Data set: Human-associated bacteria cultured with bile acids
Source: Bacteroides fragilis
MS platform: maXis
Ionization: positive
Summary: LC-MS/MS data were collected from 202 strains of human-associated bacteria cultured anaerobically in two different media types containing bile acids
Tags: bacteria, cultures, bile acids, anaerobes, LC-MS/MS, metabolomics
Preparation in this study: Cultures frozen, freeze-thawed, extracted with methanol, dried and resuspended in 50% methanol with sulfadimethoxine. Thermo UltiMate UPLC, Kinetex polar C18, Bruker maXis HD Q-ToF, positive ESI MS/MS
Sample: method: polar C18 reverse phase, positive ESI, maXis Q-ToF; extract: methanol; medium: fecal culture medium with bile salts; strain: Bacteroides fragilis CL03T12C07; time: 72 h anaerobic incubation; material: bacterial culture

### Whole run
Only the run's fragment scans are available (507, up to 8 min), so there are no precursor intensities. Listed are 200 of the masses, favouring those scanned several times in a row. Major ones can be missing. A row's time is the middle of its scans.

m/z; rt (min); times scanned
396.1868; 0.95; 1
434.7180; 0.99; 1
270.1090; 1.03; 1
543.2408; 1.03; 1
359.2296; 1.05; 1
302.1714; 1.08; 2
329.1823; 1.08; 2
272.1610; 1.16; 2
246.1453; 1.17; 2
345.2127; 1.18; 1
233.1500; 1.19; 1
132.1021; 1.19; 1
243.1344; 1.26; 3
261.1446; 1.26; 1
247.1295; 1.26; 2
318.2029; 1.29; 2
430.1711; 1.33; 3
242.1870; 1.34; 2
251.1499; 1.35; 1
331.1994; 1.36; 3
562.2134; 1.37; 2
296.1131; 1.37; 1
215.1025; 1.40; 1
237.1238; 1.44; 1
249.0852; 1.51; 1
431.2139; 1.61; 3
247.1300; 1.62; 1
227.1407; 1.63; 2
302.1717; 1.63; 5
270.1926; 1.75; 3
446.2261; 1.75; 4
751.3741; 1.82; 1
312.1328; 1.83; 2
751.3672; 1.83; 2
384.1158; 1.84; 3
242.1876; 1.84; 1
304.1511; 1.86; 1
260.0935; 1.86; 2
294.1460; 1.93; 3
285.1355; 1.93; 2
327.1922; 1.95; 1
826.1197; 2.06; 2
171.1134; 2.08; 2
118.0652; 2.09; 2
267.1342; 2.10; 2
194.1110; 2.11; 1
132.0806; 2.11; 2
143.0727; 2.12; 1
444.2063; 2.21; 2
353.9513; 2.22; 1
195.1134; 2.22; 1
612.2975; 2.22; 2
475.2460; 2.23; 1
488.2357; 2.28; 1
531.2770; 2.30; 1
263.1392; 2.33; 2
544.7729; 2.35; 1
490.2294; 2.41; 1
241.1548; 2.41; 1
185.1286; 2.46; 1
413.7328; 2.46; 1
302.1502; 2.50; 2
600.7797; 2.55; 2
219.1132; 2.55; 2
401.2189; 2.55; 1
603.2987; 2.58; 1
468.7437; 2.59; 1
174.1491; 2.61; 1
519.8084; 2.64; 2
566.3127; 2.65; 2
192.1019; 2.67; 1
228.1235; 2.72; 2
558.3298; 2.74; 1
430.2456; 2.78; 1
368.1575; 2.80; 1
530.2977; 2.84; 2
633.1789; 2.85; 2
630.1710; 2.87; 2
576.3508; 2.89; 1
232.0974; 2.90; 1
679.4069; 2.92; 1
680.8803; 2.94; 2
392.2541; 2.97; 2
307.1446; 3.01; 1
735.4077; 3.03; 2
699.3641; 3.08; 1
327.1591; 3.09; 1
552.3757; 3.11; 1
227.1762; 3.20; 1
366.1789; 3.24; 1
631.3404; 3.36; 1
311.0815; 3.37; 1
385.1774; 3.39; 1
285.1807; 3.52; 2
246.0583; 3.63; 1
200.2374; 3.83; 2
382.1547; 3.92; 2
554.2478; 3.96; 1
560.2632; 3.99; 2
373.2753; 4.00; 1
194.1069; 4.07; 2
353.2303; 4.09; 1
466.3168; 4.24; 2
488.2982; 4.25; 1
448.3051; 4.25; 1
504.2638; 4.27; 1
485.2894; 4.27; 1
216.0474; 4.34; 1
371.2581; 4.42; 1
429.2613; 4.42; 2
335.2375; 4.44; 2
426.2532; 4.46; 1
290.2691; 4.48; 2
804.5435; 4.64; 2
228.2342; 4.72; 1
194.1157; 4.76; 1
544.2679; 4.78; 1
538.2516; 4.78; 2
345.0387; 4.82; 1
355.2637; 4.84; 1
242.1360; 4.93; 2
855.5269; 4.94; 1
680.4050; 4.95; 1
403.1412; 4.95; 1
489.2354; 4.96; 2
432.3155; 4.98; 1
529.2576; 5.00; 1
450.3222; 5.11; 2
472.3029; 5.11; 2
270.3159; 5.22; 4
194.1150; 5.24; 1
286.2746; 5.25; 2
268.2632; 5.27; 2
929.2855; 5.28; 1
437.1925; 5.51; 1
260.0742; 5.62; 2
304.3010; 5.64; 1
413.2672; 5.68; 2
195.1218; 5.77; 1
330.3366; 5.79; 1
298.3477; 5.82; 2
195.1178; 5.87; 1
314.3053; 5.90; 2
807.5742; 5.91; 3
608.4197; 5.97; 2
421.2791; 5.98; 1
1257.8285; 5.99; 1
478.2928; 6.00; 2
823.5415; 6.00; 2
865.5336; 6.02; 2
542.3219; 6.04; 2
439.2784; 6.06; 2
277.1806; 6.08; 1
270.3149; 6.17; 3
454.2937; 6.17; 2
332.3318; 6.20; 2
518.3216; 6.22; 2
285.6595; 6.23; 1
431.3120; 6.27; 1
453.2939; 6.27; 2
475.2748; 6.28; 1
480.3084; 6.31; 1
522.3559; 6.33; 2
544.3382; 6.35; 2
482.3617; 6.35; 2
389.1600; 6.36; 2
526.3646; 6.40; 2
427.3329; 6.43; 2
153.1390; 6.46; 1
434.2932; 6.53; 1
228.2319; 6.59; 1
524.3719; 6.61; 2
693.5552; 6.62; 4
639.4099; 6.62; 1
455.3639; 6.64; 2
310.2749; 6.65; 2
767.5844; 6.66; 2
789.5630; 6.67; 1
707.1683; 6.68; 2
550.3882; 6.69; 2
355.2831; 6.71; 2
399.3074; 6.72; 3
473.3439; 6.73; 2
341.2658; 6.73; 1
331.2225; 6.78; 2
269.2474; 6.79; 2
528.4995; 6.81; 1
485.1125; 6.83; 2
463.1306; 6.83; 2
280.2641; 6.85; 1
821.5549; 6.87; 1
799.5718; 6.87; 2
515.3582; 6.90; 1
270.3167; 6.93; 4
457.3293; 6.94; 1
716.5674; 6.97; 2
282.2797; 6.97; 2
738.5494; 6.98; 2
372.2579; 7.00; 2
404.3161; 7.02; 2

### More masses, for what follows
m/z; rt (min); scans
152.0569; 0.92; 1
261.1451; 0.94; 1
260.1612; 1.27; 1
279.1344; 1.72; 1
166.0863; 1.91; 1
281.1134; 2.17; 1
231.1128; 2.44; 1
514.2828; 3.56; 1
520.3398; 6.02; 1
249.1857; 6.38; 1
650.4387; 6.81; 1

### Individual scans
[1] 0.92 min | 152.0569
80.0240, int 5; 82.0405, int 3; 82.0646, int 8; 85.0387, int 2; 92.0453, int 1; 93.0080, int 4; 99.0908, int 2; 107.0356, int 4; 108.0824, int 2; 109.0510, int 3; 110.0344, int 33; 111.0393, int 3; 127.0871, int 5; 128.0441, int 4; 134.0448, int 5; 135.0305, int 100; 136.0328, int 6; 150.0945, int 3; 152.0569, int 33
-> [M+H]+ of guanine (C5H5N5O); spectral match. Nc1nc(=O)c2[nH]cnc2[nH]1 The spectrum does not separate it from Isoguanine (Nc1nc(=O)[nH]c2nc[nH]c12).
Annotated peaks:
  152.0569 C5H6N5O+ precursor
  135.0305 C5H3N4O+ loss of NH3
  110.0344 C4H4N3O+ loss of CH2N2
  109.0510 C4H5N4+ loss of HNCO

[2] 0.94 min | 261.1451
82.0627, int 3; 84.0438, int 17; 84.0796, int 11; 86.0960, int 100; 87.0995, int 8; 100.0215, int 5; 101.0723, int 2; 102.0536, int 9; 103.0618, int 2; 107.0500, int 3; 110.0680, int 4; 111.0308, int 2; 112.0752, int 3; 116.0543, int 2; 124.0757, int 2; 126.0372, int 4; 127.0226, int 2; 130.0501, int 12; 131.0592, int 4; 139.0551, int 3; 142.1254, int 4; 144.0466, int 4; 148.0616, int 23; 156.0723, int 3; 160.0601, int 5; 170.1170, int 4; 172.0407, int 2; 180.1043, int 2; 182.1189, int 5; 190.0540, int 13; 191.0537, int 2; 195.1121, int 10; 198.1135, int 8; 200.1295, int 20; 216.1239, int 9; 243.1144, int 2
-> Tentatively Leu-Glu, CC(C)CC(N)C(=O)NC(CCC(=O)O)C(=O)O or a related isomer (C11H20N2O5, [M+H]+). Likely class: Carboxylic acids and derivatives.
Annotated peaks:
  195.1121 C10H15N2O2+
  170.1170 C9H16NO2+ loss of C2H5NO3
  160.0601 C6H10NO4+
  130.0501 C5H8NO3+
  86.0960 C5H12N+
  84.0438 C4H6NO+
Chance of each structure for C11H20N2O5 [M+H]+:
  Isoleucylglutamate, CCC(C)C(N)C(=O)NC(CCC(=O)O)C(=O)O (0.04)
  Leu-Glu, CC(C)CC(N)C(=O)NC(CCC(=O)O)C(=O)O (0.04)
  Glu-Leu, CC(C)CC(NC(=O)C(N)CCC(=O)O)C(=O)O (0.04)
  something else (0.88)

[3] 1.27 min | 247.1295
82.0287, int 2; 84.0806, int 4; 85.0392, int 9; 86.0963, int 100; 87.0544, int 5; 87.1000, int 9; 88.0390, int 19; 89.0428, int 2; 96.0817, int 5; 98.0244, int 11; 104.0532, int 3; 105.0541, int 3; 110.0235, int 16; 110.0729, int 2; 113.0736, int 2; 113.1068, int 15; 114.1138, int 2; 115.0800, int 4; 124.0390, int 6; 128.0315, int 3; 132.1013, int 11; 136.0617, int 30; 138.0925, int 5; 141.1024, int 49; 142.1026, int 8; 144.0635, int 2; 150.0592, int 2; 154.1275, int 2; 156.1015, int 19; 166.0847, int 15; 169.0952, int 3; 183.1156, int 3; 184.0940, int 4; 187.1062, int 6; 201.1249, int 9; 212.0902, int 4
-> Likely aspartylleucine, CC(C)CC(NC(=O)C(N)CC(=O)O)C(=O)O or a close isomer (C10H18N2O5, [M+H]+).
Annotated peaks:
  156.1015 C8H14NO2+ loss of C2H5NO3
  141.1024 C7H13N2O+
  132.1013 C6H14NO2+
  124.0390 C6H6NO2+
  113.1068 C6H13N2+
  110.0235 C5H4NO2+
  98.0244 C4H4NO2+
  88.0390 C3H6NO2+
  87.0544 C3H7N2O+
  86.0963 C5H12N+
  85.0392 C3H5N2O+
  84.0806 C5H10N+
Chance of each structure for C10H18N2O5 [M+H]+:
  aspartylleucine, CC(C)CC(NC(=O)C(N)CC(=O)O)C(=O)O (0.41)
  something else (0.59)

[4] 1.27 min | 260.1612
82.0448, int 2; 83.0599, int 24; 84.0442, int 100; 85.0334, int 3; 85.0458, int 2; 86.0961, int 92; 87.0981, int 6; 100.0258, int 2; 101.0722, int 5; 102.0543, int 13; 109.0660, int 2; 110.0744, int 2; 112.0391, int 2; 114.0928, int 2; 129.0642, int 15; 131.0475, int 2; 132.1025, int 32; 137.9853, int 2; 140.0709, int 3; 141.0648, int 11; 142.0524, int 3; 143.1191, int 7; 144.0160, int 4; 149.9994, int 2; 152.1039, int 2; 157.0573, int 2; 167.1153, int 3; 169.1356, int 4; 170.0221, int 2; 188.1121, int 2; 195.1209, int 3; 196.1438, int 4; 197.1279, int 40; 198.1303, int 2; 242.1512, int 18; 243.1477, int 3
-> Tentatively Gln-Leu, CC(C)CC(NC(=O)C(N)CCC(N)=O)C(=O)O or a related isomer (C11H21N3O4, [M+H]+).
Annotated peaks:
  197.1279 C10H17N2O2+ loss of CH5NO2
  196.1438 C10H18N3O+ loss of CH2O2 + H2O
  141.0648 C6H9N2O2+
  132.1025 C6H14NO2+
  102.0543 C4H8NO2+
  86.0961 C5H12N+
  84.0442 C4H6NO+
  83.0599 C4H7N2+

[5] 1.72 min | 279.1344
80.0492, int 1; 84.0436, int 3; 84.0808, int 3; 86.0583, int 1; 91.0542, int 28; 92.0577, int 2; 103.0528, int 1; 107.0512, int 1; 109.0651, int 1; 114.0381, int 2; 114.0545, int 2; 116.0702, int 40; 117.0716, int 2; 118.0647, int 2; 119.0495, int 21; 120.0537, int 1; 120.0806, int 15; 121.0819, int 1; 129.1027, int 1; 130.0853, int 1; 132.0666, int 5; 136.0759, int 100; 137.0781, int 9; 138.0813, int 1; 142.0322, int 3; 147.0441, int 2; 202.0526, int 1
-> Formula C14H18N2O4, ion [M+H]+. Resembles tyrosyl-proline (NC(Cc1ccc(O)cc1)C(=O)N1CCCC1C(=O)O) but not peak for peak; possibly an isomer.
Annotated peaks:
  147.0441 C9H7O2+
  136.0759 C8H10NO+
  120.0806 C8H10N+
  119.0495 C8H7O+
  116.0702 C5H10NO2+
  114.0545 C5H8NO2+
  91.0542 C7H7+
  84.0808 C5H10N+

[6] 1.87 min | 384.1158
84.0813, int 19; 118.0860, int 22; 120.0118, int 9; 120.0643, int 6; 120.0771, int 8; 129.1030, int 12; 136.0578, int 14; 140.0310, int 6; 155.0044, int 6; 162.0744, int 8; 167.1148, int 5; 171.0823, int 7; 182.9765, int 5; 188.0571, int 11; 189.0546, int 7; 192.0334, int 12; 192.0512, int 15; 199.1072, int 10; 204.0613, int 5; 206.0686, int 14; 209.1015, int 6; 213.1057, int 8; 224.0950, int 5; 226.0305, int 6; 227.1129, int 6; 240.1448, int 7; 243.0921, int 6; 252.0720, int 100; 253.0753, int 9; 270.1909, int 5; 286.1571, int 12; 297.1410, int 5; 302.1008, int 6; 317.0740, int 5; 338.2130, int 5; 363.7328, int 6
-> [M+H]+ of C14H17N5O8, probably S-N6-succinyladenosine, O=C(O)CC(Nc1ncnc2c1ncn2C1OC(CO)C(O)C1O)C(=O)O.
Annotated peaks:
  252.0720 C9H10N5O4+ (piece *n1cnc2c(NC(CC(=O)O)C(=O)O)ncnc21)
  227.1129 C9H15N4O3+
  226.0305 C4H8N3O8+
  206.0686 C10H10N2O3+•
  204.0613 C6H10N3O5+
  199.1072 C9H15N2O3+
  192.0512 C7H6N5O2+
  189.0546 C11H9O3+
  188.0571 C8H6N5O+
  129.1030 C6H13N2O+
  120.0771 C3H10N3O2+
  118.0860 C5H12NO2+
  84.0813 C5H10N+
Chance of each structure for C14H17N5O8 [M+H]+:
  S-N6-succinyladenosine, O=C(O)CC(Nc1ncnc2c1ncn2C1OC(CO)C(O)C1O)C(=O)O (0.87)
  something else (0.13)

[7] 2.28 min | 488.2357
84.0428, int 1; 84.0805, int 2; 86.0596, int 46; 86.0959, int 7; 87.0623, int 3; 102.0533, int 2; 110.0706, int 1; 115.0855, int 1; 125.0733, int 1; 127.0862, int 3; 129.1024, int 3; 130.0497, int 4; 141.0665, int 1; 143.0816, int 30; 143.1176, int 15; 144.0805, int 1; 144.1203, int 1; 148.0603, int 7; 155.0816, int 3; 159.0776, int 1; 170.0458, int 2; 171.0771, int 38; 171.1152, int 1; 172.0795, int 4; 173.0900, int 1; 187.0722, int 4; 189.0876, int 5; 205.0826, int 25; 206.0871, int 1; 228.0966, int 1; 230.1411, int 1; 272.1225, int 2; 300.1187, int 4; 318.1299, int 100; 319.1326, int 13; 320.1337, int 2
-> Tentatively CC(C)CC(NC(=O)CN)C(=O)N1CC(O)CC1C(=O)NCC(=O)NC(CCC(=O)O)C(=O)O or a related isomer (C20H33N5O9, [M+H]+).
Annotated peaks:
  318.1299 C12H20N3O7+
  300.1187 C12H18N3O6+
  205.0826 C7H13N2O5+
  189.0876 C7H13N2O4+
  171.0771 C7H11N2O3+
  148.0603 C5H10NO4+
  143.1176 C7H15N2O+
  143.0816 C6H11N2O2+
  130.0497 C5H8NO3+
  86.0959 C5H12N+
  86.0596 C4H8NO+
Chance of each structure for C20H33N5O9 [M+H]+:
  CC(C)CC(NC(=O)CN)C(=O)N1CC(O)CC1C(=O)NCC(=O)NC(CCC(=O)O)C(=O)O (0.41)
  CCC(C)C(NC(=O)CN)C(=O)N1CC(O)CC1C(=O)NCC(=O)NC(CCC(=O)O)C(=O)O (in silico) (0.04)
  something else (0.55)

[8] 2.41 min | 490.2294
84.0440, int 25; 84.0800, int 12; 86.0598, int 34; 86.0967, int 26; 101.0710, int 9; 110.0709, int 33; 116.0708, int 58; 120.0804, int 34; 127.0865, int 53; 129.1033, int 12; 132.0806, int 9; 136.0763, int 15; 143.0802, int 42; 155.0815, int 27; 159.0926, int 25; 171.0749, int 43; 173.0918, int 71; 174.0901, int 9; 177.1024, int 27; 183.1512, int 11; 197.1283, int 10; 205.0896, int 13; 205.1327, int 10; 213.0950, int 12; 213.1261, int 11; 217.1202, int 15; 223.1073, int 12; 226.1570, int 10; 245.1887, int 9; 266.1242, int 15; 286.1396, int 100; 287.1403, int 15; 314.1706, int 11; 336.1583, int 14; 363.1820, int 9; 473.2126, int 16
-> Tentatively Gly-Phe-Hyp-Gly-Pro, NCC(=O)NC(Cc1ccccc1)C(=O)N1CC(O)CC1C(=O)NCC(=O)N1CCCC1C(=O)O or a related isomer (C23H31N5O7, [M+H]+). Likely class: Carboxylic acids and derivatives.
Annotated peaks:
  363.1820 C21H23N4O2+
  336.1583 C21H22NO3+
  314.1706 C14H24N3O5+
  286.1396 C12H20N3O5+
  223.1073 C11H15N2O3+
  217.1202 C12H15N3O+•
  213.1261 C13H15N3+•
  205.1327 C12H17N2O+
  197.1283 C10H17N2O2+
  177.1024 C10H13N2O+
  173.0918 C7H13N2O3+
  171.0749 C5H9N5O2+•
  155.0815 C7H11N2O2+
  136.0763 C8H10NO+
  132.0806 C9H10N+
  127.0865 C6H11N2O+
  120.0804 C8H10N+
  116.0708 C5H10NO2+
  110.0709 C5H8N3+
  101.0710 C4H9N2O+
  86.0967 C5H12N+
  86.0598 C4H8NO+
  84.0800 C5H10N+
  84.0440 C4H6NO+

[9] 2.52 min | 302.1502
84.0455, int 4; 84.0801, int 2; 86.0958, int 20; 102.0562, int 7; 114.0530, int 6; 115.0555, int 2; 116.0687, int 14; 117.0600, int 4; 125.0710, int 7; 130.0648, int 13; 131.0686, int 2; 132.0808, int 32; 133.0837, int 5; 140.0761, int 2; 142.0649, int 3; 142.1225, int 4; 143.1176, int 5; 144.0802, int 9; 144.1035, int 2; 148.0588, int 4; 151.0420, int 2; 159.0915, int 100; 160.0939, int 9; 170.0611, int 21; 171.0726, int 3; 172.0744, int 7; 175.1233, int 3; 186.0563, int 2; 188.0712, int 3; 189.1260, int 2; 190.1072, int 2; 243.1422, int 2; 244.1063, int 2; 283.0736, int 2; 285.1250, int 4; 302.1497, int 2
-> Likely trp-pro, NC(Cc1c[nH]c2ccccc12)C(=O)N1CCCC1C(=O)O or a close isomer (C16H19N3O3, [M+H]+).
Annotated peaks:
  302.1497 C16H20N3O3+ precursor
  159.0915 C10H11N2+
  144.0802 C10H10N+
  143.1176 C7H15N2O+
  142.1225 C8H16NO+
  132.0808 C9H10N+
  130.0648 C9H8N+
  125.0710 C6H9N2O+
  86.0958 C5H12N+

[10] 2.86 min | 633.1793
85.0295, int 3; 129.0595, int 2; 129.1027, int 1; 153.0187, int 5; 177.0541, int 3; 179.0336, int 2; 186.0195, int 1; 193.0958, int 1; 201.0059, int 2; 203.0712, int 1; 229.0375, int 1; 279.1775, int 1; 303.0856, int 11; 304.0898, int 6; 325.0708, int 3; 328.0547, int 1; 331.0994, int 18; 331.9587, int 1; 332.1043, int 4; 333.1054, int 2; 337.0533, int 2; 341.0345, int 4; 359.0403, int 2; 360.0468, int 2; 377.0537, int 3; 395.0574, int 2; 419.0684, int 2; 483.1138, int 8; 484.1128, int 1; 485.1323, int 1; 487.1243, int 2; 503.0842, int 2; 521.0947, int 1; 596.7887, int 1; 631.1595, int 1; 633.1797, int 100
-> Likely Hesperidin, COc1ccc(C2CC(=O)c3c(O)cc(OC4OC(COC5OC(C)C(O)C(O)C5O)C(O)C(O)C4O)cc3O2)cc1O or a close isomer (C28H34O15, [M+Na]+).
Annotated peaks:
  633.1797 C28H34NaO15+ precursor
  487.1243 C24H23O11+
  483.1138 C21H23O13+
  395.0574 C15H16NaO11+
  359.0403 C17H11O9+
  337.0533 C13H14NaO9+
  331.0994 C12H20NaO9+
  325.0708 C18H13O6+
  303.0856 C16H15O6+
  179.0336 C9H7O4+
  177.0541 C10H9O3+
  153.0187 C7H5O4+
Chance of each structure for C28H34O15 [M+Na]+:
  Hesperidin, COc1ccc(C2CC(=O)c3c(O)cc(OC4OC(COC5OC(C)C(O)C(O)C5O)C(O)C(O)C4O)cc3O2)cc1O (0.30)
  Neohesperidin, COc1ccc(C2CC(=O)c3c(O)cc(OC4OC(CO)C(O)C(O)C4OC4OC(C)C(O)C(O)C4O)cc3O2)cc1O (0.10)
  COc1cc(C2CC(=O)c3c(O)cc(OC4OC(CO)C(O)C(O)C4OC4OC(C)C(O)C(O)C4O)cc3O2)ccc1O (0.04)
  something else (0.56)

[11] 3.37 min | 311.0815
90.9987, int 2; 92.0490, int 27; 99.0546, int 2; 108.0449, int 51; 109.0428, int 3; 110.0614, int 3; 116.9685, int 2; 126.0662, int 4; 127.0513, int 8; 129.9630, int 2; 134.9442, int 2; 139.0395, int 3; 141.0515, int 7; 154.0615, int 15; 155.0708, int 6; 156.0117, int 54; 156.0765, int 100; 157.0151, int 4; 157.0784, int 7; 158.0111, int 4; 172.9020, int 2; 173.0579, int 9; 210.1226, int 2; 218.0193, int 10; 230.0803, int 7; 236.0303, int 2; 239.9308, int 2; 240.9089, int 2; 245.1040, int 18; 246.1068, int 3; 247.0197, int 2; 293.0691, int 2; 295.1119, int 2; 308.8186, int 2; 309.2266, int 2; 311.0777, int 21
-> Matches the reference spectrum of Sulfadimethoxine. Formula C12H14N4O4S, ion [M+H]+, structure COc1cc(NS(=O)(=O)c2ccc(N)cc2)nc(OC)n1. The isomer Sulfadoxine (COc1ncnc(NS(=O)(=O)c2ccc(N)cc2)c1OC) fits about as well.
Annotated peaks:
  311.0777 C12H15N4O4S+ precursor
  245.1040 C12H13N4O2+ loss of H2O2S
  156.0765 C6H10N3O2+
  156.0117 C6H6NO2S+
  155.0708 C8H11O3+
  154.0615 C6H8N3O2+
  126.0662 C5H8N3O+
  108.0449 C6H6NO+
  92.0490 C6H6N+

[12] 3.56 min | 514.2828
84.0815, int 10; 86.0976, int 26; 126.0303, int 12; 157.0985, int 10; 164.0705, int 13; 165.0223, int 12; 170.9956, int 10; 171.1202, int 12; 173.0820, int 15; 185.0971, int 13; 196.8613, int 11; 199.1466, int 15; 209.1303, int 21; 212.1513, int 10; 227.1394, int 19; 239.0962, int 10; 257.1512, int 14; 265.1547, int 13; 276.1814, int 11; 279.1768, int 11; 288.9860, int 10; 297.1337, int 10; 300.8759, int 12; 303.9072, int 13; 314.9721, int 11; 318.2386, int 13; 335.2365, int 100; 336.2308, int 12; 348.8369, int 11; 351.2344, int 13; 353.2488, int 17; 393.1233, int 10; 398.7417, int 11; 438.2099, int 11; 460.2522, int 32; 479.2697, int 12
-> [M+H]+ of C26H43NO7S; best candidate, uncertain: 7-oxo-taurodeoxycholate, CC(CCC(=O)NCCS(=O)(=O)O)C1CCC2C3C(=O)CC4CC(O)CCC4(C)C3CC(O)C12C. A better scan would help confirm this.
Annotated peaks:
  479.2697 C26H41NO5S+•
  460.2522 C26H38NO4S+ loss of 3 H2O
  351.2344 C21H35O2S+
  336.2308 C23H30NO+
  335.2365 C24H31O+
  297.1337 C15H21O6+
  279.1768 C17H27OS+
  276.1814 C13H26NO5+
  171.1202 C10H19S+
  170.9956 C3H7O6S+
  165.0223 C5H9O4S+
  164.0705 C9H10NO2+
  126.0303 C6H6O3+•
  84.0815 C5H10N+
Chance of each structure for C26H43NO7S [M+H]+:
  7-oxo-taurodeoxycholate, CC(CCC(=O)NCCS(=O)(=O)O)C1CCC2C3C(=O)CC4CC(O)CCC4(C)C3CC(O)C12C (0.55)
  something else (0.45)

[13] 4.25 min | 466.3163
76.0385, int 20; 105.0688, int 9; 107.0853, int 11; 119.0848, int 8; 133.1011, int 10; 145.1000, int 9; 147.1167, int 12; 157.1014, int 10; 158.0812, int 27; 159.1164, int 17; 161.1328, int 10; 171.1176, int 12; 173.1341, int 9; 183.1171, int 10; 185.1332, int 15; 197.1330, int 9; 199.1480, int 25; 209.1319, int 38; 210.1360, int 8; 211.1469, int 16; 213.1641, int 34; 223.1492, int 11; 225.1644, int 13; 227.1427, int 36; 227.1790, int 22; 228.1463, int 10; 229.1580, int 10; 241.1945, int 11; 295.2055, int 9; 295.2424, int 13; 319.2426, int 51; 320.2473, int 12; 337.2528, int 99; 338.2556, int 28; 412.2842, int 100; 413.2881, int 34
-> C26H43NO6, seen as [M+H]+. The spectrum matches glycocholic acid, CC(CCC(O)=NCC(=O)O)C1CCC2C3C(O)CC4CC(O)CCC4(C)C3CC(O)C12C (MSI level 2).
Annotated peaks:
  412.2842 C26H38NO3+ loss of 3 H2O
  337.2528 C24H33O+
  319.2426 C24H31+
  241.1945 C18H25+
  227.1790 C17H23+
  227.1427 C16H19O+
  225.1644 C17H21+
  213.1641 C16H21+
  211.1469 C16H19+
  209.1319 C16H17+
  199.1480 C15H19+
  197.1330 C15H17+
  185.1332 C14H17+
  183.1171 C14H15+
  161.1328 C12H17+
  159.1164 C12H15+
  158.0812 C7H12NO3+ (piece *C(C)CCC(O)=NCC(=O)O)
  157.1014 C12H13+
  147.1167 C11H15+
  133.1011 C10H13+
  119.0848 C9H11+
  107.0853 C8H11+
  105.0688 C8H9+
  76.0385 C2H6NO2+

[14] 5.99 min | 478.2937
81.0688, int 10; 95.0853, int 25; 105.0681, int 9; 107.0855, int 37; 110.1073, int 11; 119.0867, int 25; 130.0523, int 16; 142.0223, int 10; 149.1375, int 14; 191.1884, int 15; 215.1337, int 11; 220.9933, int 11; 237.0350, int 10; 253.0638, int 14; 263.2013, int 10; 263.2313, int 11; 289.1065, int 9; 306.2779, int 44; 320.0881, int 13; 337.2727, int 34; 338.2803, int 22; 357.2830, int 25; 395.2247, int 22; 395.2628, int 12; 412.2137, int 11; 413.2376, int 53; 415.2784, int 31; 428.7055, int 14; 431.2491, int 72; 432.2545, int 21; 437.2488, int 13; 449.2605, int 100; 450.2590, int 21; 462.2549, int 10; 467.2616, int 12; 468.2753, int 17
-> Fragments are those of a lysophosphatidylethanolamine. Mass fits LPE 18:2, C23H44NO7P, as [M+H]+. Double-bond position and branching are not determined.
Annotated peaks:
  450.2590 C21H41NO7P+ loss of C2H4
  338.2803 C17H41NO3P+
  337.2727 C21H37O3+
  306.2779 C20H36NO+
  263.2013 C17H27O2+
  107.0855 C8H11+
  95.0853 C7H11+
  81.0688 C6H9+

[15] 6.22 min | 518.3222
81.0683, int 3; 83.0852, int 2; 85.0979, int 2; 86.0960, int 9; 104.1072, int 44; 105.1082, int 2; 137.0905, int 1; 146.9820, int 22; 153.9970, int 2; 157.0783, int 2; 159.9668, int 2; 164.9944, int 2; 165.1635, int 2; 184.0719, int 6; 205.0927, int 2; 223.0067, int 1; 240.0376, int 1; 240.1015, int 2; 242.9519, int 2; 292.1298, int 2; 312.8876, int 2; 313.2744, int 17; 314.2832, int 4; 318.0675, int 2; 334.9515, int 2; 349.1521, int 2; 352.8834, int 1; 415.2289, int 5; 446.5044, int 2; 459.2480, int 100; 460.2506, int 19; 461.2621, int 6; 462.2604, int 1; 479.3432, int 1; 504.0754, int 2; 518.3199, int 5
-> C24H50NO7P, [M+Na]+: LPC 16:0 or an isomer (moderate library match). Branching and the place of the chain on the backbone are not determined.
Annotated peaks:
  518.3199 C24H50NNaO7P+ precursor
  459.2480 C21H41NaO7P+ loss of C3H9N
  313.2744 C19H37O3+
  146.9820 C2H5NaO4P+
  104.1072 C5H14NO+
  86.0960 C5H12N+
  83.0852 C6H11+

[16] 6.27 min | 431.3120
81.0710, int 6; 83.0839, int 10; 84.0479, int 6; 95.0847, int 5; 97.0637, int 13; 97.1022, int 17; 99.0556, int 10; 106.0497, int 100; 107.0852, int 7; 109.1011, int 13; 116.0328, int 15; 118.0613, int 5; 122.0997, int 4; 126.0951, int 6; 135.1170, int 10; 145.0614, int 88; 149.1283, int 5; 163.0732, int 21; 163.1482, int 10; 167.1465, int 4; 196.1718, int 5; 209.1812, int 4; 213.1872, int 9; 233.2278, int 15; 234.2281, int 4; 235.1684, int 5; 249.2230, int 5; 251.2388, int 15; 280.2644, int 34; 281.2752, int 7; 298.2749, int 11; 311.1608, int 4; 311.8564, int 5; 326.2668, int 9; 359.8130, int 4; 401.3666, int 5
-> Tentatively N-3-hydroxy-13-methyl-hexadecanoyl glycyl-serine, CC(C)CCCCCCCCCCCC(O)CC(=O)NCC(=O)NC(CO)C(=O)O or a related isomer (C22H42N2O6, [M+H]+). Likely class: Carboxylic acids and derivatives.
Annotated peaks:
  298.2749 C18H36NO2+
  235.1684 C15H23O2+
  163.1482 C12H19+
  149.1283 C6H17N2O2+
  145.0614 C5H9N2O3+
  135.1170 C10H15+
  109.1011 C8H13+
  107.0852 C8H11+
  106.0497 C3H8NO3+
  99.0556 C4H7N2O+
  95.0847 C7H11+

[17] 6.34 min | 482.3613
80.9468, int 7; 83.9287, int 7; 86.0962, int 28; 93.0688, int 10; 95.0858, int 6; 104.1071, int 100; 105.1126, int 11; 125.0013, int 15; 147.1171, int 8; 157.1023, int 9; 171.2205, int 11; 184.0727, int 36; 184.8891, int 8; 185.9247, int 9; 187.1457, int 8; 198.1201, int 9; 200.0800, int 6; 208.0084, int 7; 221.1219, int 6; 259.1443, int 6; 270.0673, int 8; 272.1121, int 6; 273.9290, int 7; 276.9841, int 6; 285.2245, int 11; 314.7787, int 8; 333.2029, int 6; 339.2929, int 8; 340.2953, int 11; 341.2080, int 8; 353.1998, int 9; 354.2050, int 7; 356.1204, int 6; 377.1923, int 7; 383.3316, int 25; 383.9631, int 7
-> Probably LPC O-16:0, C24H52NO6P, as [M+H]+. A better scan would help confirm this.
Annotated peaks:
  354.2050 C15H33NO6P+
  341.2080 C15H34O6P+
  259.1443 C13H24O3P+
  184.0727 C5H15NO4P+
  147.1171 C11H15+
  104.1071 C5H14NO+
  95.0858 C7H11+
  93.0688 C7H9+
  86.0962 C5H12N+

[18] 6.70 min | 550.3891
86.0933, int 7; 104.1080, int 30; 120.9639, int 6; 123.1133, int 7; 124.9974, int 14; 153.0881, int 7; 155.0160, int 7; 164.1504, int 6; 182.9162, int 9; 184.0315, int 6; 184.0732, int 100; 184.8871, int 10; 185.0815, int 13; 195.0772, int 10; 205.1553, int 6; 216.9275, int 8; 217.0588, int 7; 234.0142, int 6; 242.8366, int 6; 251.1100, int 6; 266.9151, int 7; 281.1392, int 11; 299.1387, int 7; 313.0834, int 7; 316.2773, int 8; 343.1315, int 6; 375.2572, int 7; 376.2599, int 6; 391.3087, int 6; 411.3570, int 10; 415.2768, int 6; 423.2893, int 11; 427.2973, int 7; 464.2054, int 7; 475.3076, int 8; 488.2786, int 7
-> [M+H]+ of LPC 20:1, C28H56NO7P (rule-based lipid annotation).
Annotated peaks:
  376.2599 C19H39NO4P+
  195.0772 C7H16O4P+
  185.0815 C9H13O4+
  184.0732 C5H15NO4P+

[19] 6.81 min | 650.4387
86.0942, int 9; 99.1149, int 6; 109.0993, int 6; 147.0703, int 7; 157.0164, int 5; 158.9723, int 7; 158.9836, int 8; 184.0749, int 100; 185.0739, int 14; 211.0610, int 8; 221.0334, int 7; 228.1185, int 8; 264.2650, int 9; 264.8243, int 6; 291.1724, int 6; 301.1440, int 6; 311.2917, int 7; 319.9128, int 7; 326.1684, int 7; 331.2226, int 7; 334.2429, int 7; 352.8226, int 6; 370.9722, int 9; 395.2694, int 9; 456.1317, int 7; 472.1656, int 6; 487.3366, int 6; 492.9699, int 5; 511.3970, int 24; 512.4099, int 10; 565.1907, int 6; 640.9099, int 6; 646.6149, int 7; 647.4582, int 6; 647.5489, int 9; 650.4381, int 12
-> Tentatively the lipid PC 25:1;O (C33H64NO9P, [M+H]+). A better scan would help confirm this.
Annotated peaks:
  650.4381 C33H65NO9P+ precursor
  511.3970 C30H55O6+
  301.1440 C18H21O4+
  291.1724 C14H28O4P+
  184.0749 C12H10NO+
  158.9836 C5H4O4P+

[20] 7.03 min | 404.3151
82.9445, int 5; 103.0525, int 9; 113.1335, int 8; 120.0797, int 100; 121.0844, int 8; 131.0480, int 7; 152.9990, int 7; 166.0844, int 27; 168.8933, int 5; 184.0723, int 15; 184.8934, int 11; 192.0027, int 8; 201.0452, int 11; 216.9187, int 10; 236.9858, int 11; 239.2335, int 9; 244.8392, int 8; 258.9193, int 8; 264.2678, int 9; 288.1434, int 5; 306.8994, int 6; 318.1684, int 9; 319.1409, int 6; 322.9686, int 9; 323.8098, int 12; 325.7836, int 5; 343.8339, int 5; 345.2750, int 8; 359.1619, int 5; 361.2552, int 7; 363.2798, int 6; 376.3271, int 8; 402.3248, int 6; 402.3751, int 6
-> Tentatively Phe-C16:0, CCCCCCCCCCCCCCCC(=O)NC(Cc1ccccc1)C(=O)O or a related isomer (C25H41NO3, [M+H]+).
Annotated peaks:
  264.2678 C18H34N+
  131.0480 C9H7O+
  120.0797 C8H10N+
Chance of each structure for C25H41NO3 [M+H]+:
  Phe-C16:0, CCCCCCCCCCCCCCCC(=O)NC(Cc1ccccc1)C(=O)O (0.44)
  something else (0.56)

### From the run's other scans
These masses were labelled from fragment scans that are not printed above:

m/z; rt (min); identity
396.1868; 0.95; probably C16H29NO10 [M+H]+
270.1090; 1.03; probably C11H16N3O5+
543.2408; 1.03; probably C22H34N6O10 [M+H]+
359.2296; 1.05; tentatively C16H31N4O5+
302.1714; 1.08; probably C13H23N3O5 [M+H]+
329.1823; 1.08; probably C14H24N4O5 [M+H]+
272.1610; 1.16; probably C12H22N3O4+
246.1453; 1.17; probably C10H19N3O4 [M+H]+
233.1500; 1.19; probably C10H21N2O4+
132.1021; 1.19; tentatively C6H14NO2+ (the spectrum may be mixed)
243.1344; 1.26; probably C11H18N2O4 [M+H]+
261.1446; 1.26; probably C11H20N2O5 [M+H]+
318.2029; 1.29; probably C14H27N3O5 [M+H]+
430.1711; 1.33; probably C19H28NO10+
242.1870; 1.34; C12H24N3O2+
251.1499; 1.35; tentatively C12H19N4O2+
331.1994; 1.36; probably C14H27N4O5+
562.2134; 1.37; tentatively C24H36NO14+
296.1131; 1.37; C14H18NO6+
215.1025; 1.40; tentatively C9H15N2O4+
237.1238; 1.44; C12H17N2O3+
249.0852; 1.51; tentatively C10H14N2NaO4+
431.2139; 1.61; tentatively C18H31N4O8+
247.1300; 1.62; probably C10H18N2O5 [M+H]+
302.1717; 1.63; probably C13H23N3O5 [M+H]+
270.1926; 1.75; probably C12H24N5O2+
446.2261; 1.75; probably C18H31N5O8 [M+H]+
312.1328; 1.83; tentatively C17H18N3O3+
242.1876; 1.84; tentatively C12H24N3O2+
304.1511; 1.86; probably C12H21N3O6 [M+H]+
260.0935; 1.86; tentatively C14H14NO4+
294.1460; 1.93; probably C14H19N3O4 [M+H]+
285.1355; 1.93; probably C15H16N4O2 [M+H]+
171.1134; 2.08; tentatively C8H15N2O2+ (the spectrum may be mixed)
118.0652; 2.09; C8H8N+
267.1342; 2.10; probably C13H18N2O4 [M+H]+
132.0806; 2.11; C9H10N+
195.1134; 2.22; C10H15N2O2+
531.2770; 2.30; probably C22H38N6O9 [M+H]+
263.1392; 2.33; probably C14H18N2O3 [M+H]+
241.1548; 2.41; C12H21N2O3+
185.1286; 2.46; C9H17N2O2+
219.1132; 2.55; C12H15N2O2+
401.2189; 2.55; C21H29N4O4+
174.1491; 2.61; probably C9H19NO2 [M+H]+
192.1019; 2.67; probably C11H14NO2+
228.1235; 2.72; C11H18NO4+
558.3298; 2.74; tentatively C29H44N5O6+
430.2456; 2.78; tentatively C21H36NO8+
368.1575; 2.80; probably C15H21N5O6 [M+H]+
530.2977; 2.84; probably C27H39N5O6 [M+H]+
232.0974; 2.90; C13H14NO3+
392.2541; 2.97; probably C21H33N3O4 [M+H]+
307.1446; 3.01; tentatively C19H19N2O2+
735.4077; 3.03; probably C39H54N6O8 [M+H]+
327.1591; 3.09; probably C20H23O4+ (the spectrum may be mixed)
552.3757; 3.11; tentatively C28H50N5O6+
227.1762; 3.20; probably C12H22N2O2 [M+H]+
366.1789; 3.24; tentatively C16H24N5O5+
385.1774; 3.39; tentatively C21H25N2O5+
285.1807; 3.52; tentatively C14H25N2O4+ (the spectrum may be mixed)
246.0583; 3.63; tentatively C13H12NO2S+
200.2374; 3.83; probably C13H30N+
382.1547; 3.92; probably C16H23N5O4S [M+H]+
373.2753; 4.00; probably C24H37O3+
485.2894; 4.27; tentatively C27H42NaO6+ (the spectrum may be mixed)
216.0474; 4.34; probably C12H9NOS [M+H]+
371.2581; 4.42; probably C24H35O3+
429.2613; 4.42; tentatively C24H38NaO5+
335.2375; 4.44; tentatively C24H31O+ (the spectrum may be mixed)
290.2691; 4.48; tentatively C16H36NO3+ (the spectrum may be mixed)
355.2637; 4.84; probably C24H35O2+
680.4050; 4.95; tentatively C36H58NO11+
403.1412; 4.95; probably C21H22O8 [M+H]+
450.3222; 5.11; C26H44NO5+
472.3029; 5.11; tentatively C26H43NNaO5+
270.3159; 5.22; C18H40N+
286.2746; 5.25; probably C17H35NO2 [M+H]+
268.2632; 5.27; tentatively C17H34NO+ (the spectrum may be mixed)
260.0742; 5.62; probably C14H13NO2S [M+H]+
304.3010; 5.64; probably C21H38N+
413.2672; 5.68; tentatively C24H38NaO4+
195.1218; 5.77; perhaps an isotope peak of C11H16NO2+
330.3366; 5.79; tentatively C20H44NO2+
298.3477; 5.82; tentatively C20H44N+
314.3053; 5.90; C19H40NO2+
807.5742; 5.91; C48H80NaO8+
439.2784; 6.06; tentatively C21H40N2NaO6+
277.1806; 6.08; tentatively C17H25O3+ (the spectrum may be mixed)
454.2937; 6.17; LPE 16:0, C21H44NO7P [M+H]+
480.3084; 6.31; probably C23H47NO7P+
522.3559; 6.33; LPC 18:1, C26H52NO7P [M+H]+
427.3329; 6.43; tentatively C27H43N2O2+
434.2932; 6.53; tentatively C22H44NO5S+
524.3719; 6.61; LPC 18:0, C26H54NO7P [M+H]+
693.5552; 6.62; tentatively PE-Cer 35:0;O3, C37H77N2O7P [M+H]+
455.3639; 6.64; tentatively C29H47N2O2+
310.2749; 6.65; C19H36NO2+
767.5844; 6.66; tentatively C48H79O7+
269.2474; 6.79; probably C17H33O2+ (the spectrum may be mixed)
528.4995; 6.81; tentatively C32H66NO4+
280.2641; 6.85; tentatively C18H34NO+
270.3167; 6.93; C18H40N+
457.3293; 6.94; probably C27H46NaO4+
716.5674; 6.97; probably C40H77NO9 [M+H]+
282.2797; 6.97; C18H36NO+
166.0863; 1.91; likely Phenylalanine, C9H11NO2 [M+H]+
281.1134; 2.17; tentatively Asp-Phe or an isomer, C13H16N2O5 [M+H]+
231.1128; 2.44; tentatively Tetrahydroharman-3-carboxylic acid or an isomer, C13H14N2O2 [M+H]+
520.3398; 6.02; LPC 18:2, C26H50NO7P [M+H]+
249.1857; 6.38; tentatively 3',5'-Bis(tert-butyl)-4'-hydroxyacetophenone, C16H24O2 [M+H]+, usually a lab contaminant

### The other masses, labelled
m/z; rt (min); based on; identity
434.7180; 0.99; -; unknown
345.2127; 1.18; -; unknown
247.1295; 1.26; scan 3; likely aspartylleucine or an isomer, C10H18N2O5 [M+H]+
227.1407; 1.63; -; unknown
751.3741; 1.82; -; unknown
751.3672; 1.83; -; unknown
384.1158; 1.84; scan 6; likely S-N6-succinyladenosine, C14H17N5O8 [M+H]+
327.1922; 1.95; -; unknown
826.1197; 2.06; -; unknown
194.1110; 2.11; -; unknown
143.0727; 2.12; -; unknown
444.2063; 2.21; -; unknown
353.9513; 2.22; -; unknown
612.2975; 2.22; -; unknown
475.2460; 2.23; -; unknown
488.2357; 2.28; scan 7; tentatively CC(C)CC(NC(=O)CN)C(=O)N1CC(O)CC1C(=O)NCC(=O)NC(CCC(=O)O)C(=O)O or an isomer, C20H33N5O9 [M+H]+
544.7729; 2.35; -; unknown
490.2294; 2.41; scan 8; tentatively Gly-Phe-Hyp-Gly-Pro or an isomer, C23H31N5O7 [M+H]+
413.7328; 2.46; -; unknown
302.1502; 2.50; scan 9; likely trp-pro or an isomer, C16H19N3O3 [M+H]+
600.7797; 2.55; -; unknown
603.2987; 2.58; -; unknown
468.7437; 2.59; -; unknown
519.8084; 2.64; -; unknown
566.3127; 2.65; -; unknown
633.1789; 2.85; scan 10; likely Hesperidin or an isomer, C28H34O15 [M+Na]+
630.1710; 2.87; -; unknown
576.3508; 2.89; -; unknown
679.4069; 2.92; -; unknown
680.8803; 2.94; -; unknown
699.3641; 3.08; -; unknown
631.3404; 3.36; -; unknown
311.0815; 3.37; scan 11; putatively Sulfadimethoxine or an isomer, C12H14N4O4S [M+H]+, often an added standard
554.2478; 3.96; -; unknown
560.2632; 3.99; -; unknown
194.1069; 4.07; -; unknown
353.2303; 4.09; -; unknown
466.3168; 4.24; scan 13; putatively glycocholic acid, C26H43NO6 [M+H]+
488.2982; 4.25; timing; probably [M+Na]+ of the molecule that gives 466.3168 (putatively glycocholic acid)
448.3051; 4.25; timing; probably [M+H-H2O]+ of the molecule that gives 466.3168 (putatively glycocholic acid)
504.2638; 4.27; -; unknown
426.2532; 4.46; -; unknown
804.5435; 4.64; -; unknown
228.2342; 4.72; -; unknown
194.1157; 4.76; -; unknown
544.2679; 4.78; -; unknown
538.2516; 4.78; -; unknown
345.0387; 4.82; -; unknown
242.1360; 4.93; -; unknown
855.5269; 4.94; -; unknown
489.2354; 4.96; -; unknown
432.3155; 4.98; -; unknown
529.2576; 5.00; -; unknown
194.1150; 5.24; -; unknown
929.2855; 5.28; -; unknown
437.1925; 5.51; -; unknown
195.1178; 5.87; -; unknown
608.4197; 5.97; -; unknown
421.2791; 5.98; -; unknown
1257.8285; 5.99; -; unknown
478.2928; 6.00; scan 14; LPE 18:2, C23H44NO7P [M+H]+
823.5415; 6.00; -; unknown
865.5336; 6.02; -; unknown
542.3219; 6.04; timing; probably [M+Na]+ of the molecule that gives 520.3398 (LPC 18:2)
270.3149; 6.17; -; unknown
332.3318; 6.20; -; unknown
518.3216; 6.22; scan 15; tentatively LPC 16:0 or an isomer, C24H50NO7P [M+Na]+
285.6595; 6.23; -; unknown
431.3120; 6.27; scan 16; tentatively N-3-hydroxy-13-methyl-hexadecanoyl glycyl-serine or an isomer, C22H42N2O6 [M+H]+
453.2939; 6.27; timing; probably [M+Na]+ of the molecule that gives 431.3120 (C22H42N2O6)
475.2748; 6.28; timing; probably [M+2Na-H]+ of the molecule that gives 431.3120 (C22H42N2O6)
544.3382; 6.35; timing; probably [M+Na]+ of the molecule that gives 522.3559 (LPC 18:1)
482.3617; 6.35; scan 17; likely LPC O-16:0, C24H52NO6P [M+H]+
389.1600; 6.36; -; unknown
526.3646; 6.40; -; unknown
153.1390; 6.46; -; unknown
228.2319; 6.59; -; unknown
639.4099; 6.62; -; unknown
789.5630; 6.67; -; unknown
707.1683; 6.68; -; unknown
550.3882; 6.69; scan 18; LPC 20:1, C28H56NO7P [M+H]+
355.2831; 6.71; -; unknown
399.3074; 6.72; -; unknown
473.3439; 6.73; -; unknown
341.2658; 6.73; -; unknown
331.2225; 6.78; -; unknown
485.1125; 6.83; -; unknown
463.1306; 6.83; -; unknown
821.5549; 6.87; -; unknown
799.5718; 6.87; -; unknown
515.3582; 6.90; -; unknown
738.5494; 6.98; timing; probably [M+Na]+ of the molecule that gives 716.5674 (C40H77NO9)
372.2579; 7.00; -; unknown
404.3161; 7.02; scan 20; tentatively Phe-C16:0 or an isomer, C25H41NO3 [M+H]+
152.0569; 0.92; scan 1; putatively guanine or an isomer, C5H5N5O [M+H]+
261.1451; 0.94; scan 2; tentatively Leu-Glu or an isomer, C11H20N2O5 [M+H]+
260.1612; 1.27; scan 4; tentatively Gln-Leu or an isomer, C11H21N3O4 [M+H]+
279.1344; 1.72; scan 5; tentatively tyrosyl-proline or an isomer, C14H18N2O4 [M+H]+
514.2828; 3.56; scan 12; tentatively 7-oxo-taurodeoxycholate, C26H43NO7S [M+H]+
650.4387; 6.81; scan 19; tentatively PC 25:1;O, C33H64NO9P [M+H]+

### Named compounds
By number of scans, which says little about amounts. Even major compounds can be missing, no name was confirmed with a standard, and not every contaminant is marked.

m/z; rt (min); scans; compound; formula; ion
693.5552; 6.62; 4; tentatively PE-Cer 35:0;O3; C37H77N2O7P; [M+H]+
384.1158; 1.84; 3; likely S-N6-succinyladenosine; C14H17N5O8; [M+H]+
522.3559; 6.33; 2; LPC 18:1; C26H52NO7P; [M+H]+
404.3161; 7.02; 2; tentatively Phe-C16:0 or an isomer; C25H41NO3; [M+H]+
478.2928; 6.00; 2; LPE 18:2; C23H44NO7P; [M+H]+
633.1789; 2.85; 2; likely Hesperidin or an isomer; C28H34O15; [M+Na]+
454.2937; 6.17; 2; LPE 16:0; C21H44NO7P; [M+H]+
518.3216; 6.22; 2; tentatively LPC 16:0 or an isomer; C24H50NO7P; [M+Na]+
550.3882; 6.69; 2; LPC 20:1; C28H56NO7P; [M+H]+
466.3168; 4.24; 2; putatively glycocholic acid; C26H43NO6; [M+H]+
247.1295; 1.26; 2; likely aspartylleucine or an isomer; C10H18N2O5; [M+H]+
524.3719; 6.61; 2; LPC 18:0; C26H54NO7P; [M+H]+
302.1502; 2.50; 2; likely trp-pro or an isomer; C16H19N3O3; [M+H]+
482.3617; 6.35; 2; likely LPC O-16:0; C24H52NO6P; [M+H]+
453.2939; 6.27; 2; tentatively N-3-hydroxy-13-methyl-hexadecanoyl glycyl-serine or an isomer; C22H42N2O6; probably [M+Na]+
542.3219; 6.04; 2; LPC 18:2; C26H50NO7P; probably [M+Na]+
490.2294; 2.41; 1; tentatively Gly-Phe-Hyp-Gly-Pro or an isomer; C23H31N5O7; [M+H]+
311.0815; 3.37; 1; putatively Sulfadimethoxine or an isomer, often an added standard; C12H14N4O4S; [M+H]+
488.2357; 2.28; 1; tentatively CC(C)CC(NC(=O)CN)C(=O)N1CC(O)CC1C(=O)NCC(=O)NC(CCC(=O)O)C(=O)O or an isomer; C20H33N5O9; [M+H]+
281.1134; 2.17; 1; tentatively Asp-Phe or an isomer; C13H16N2O5; [M+H]+
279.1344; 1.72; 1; tentatively tyrosyl-proline or an isomer; C14H18N2O4; [M+H]+
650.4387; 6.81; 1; tentatively PC 25:1;O; C33H64NO9P; [M+H]+
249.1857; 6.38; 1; tentatively 3',5'-Bis(tert-butyl)-4'-hydroxyacetophenone, usually a lab contaminant; C16H24O2; [M+H]+
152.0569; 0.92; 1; putatively guanine or an isomer; C5H5N5O; [M+H]+
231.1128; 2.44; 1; tentatively Tetrahydroharman-3-carboxylic acid or an isomer; C13H14N2O2; [M+H]+
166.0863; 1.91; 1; likely Phenylalanine; C9H11NO2; [M+H]+
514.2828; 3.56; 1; tentatively 7-oxo-taurodeoxycholate; C26H43NO7S; [M+H]+
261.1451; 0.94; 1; tentatively Leu-Glu or an isomer; C11H20N2O5; [M+H]+
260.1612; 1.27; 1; tentatively Gln-Leu or an isomer; C11H21N3O4; [M+H]+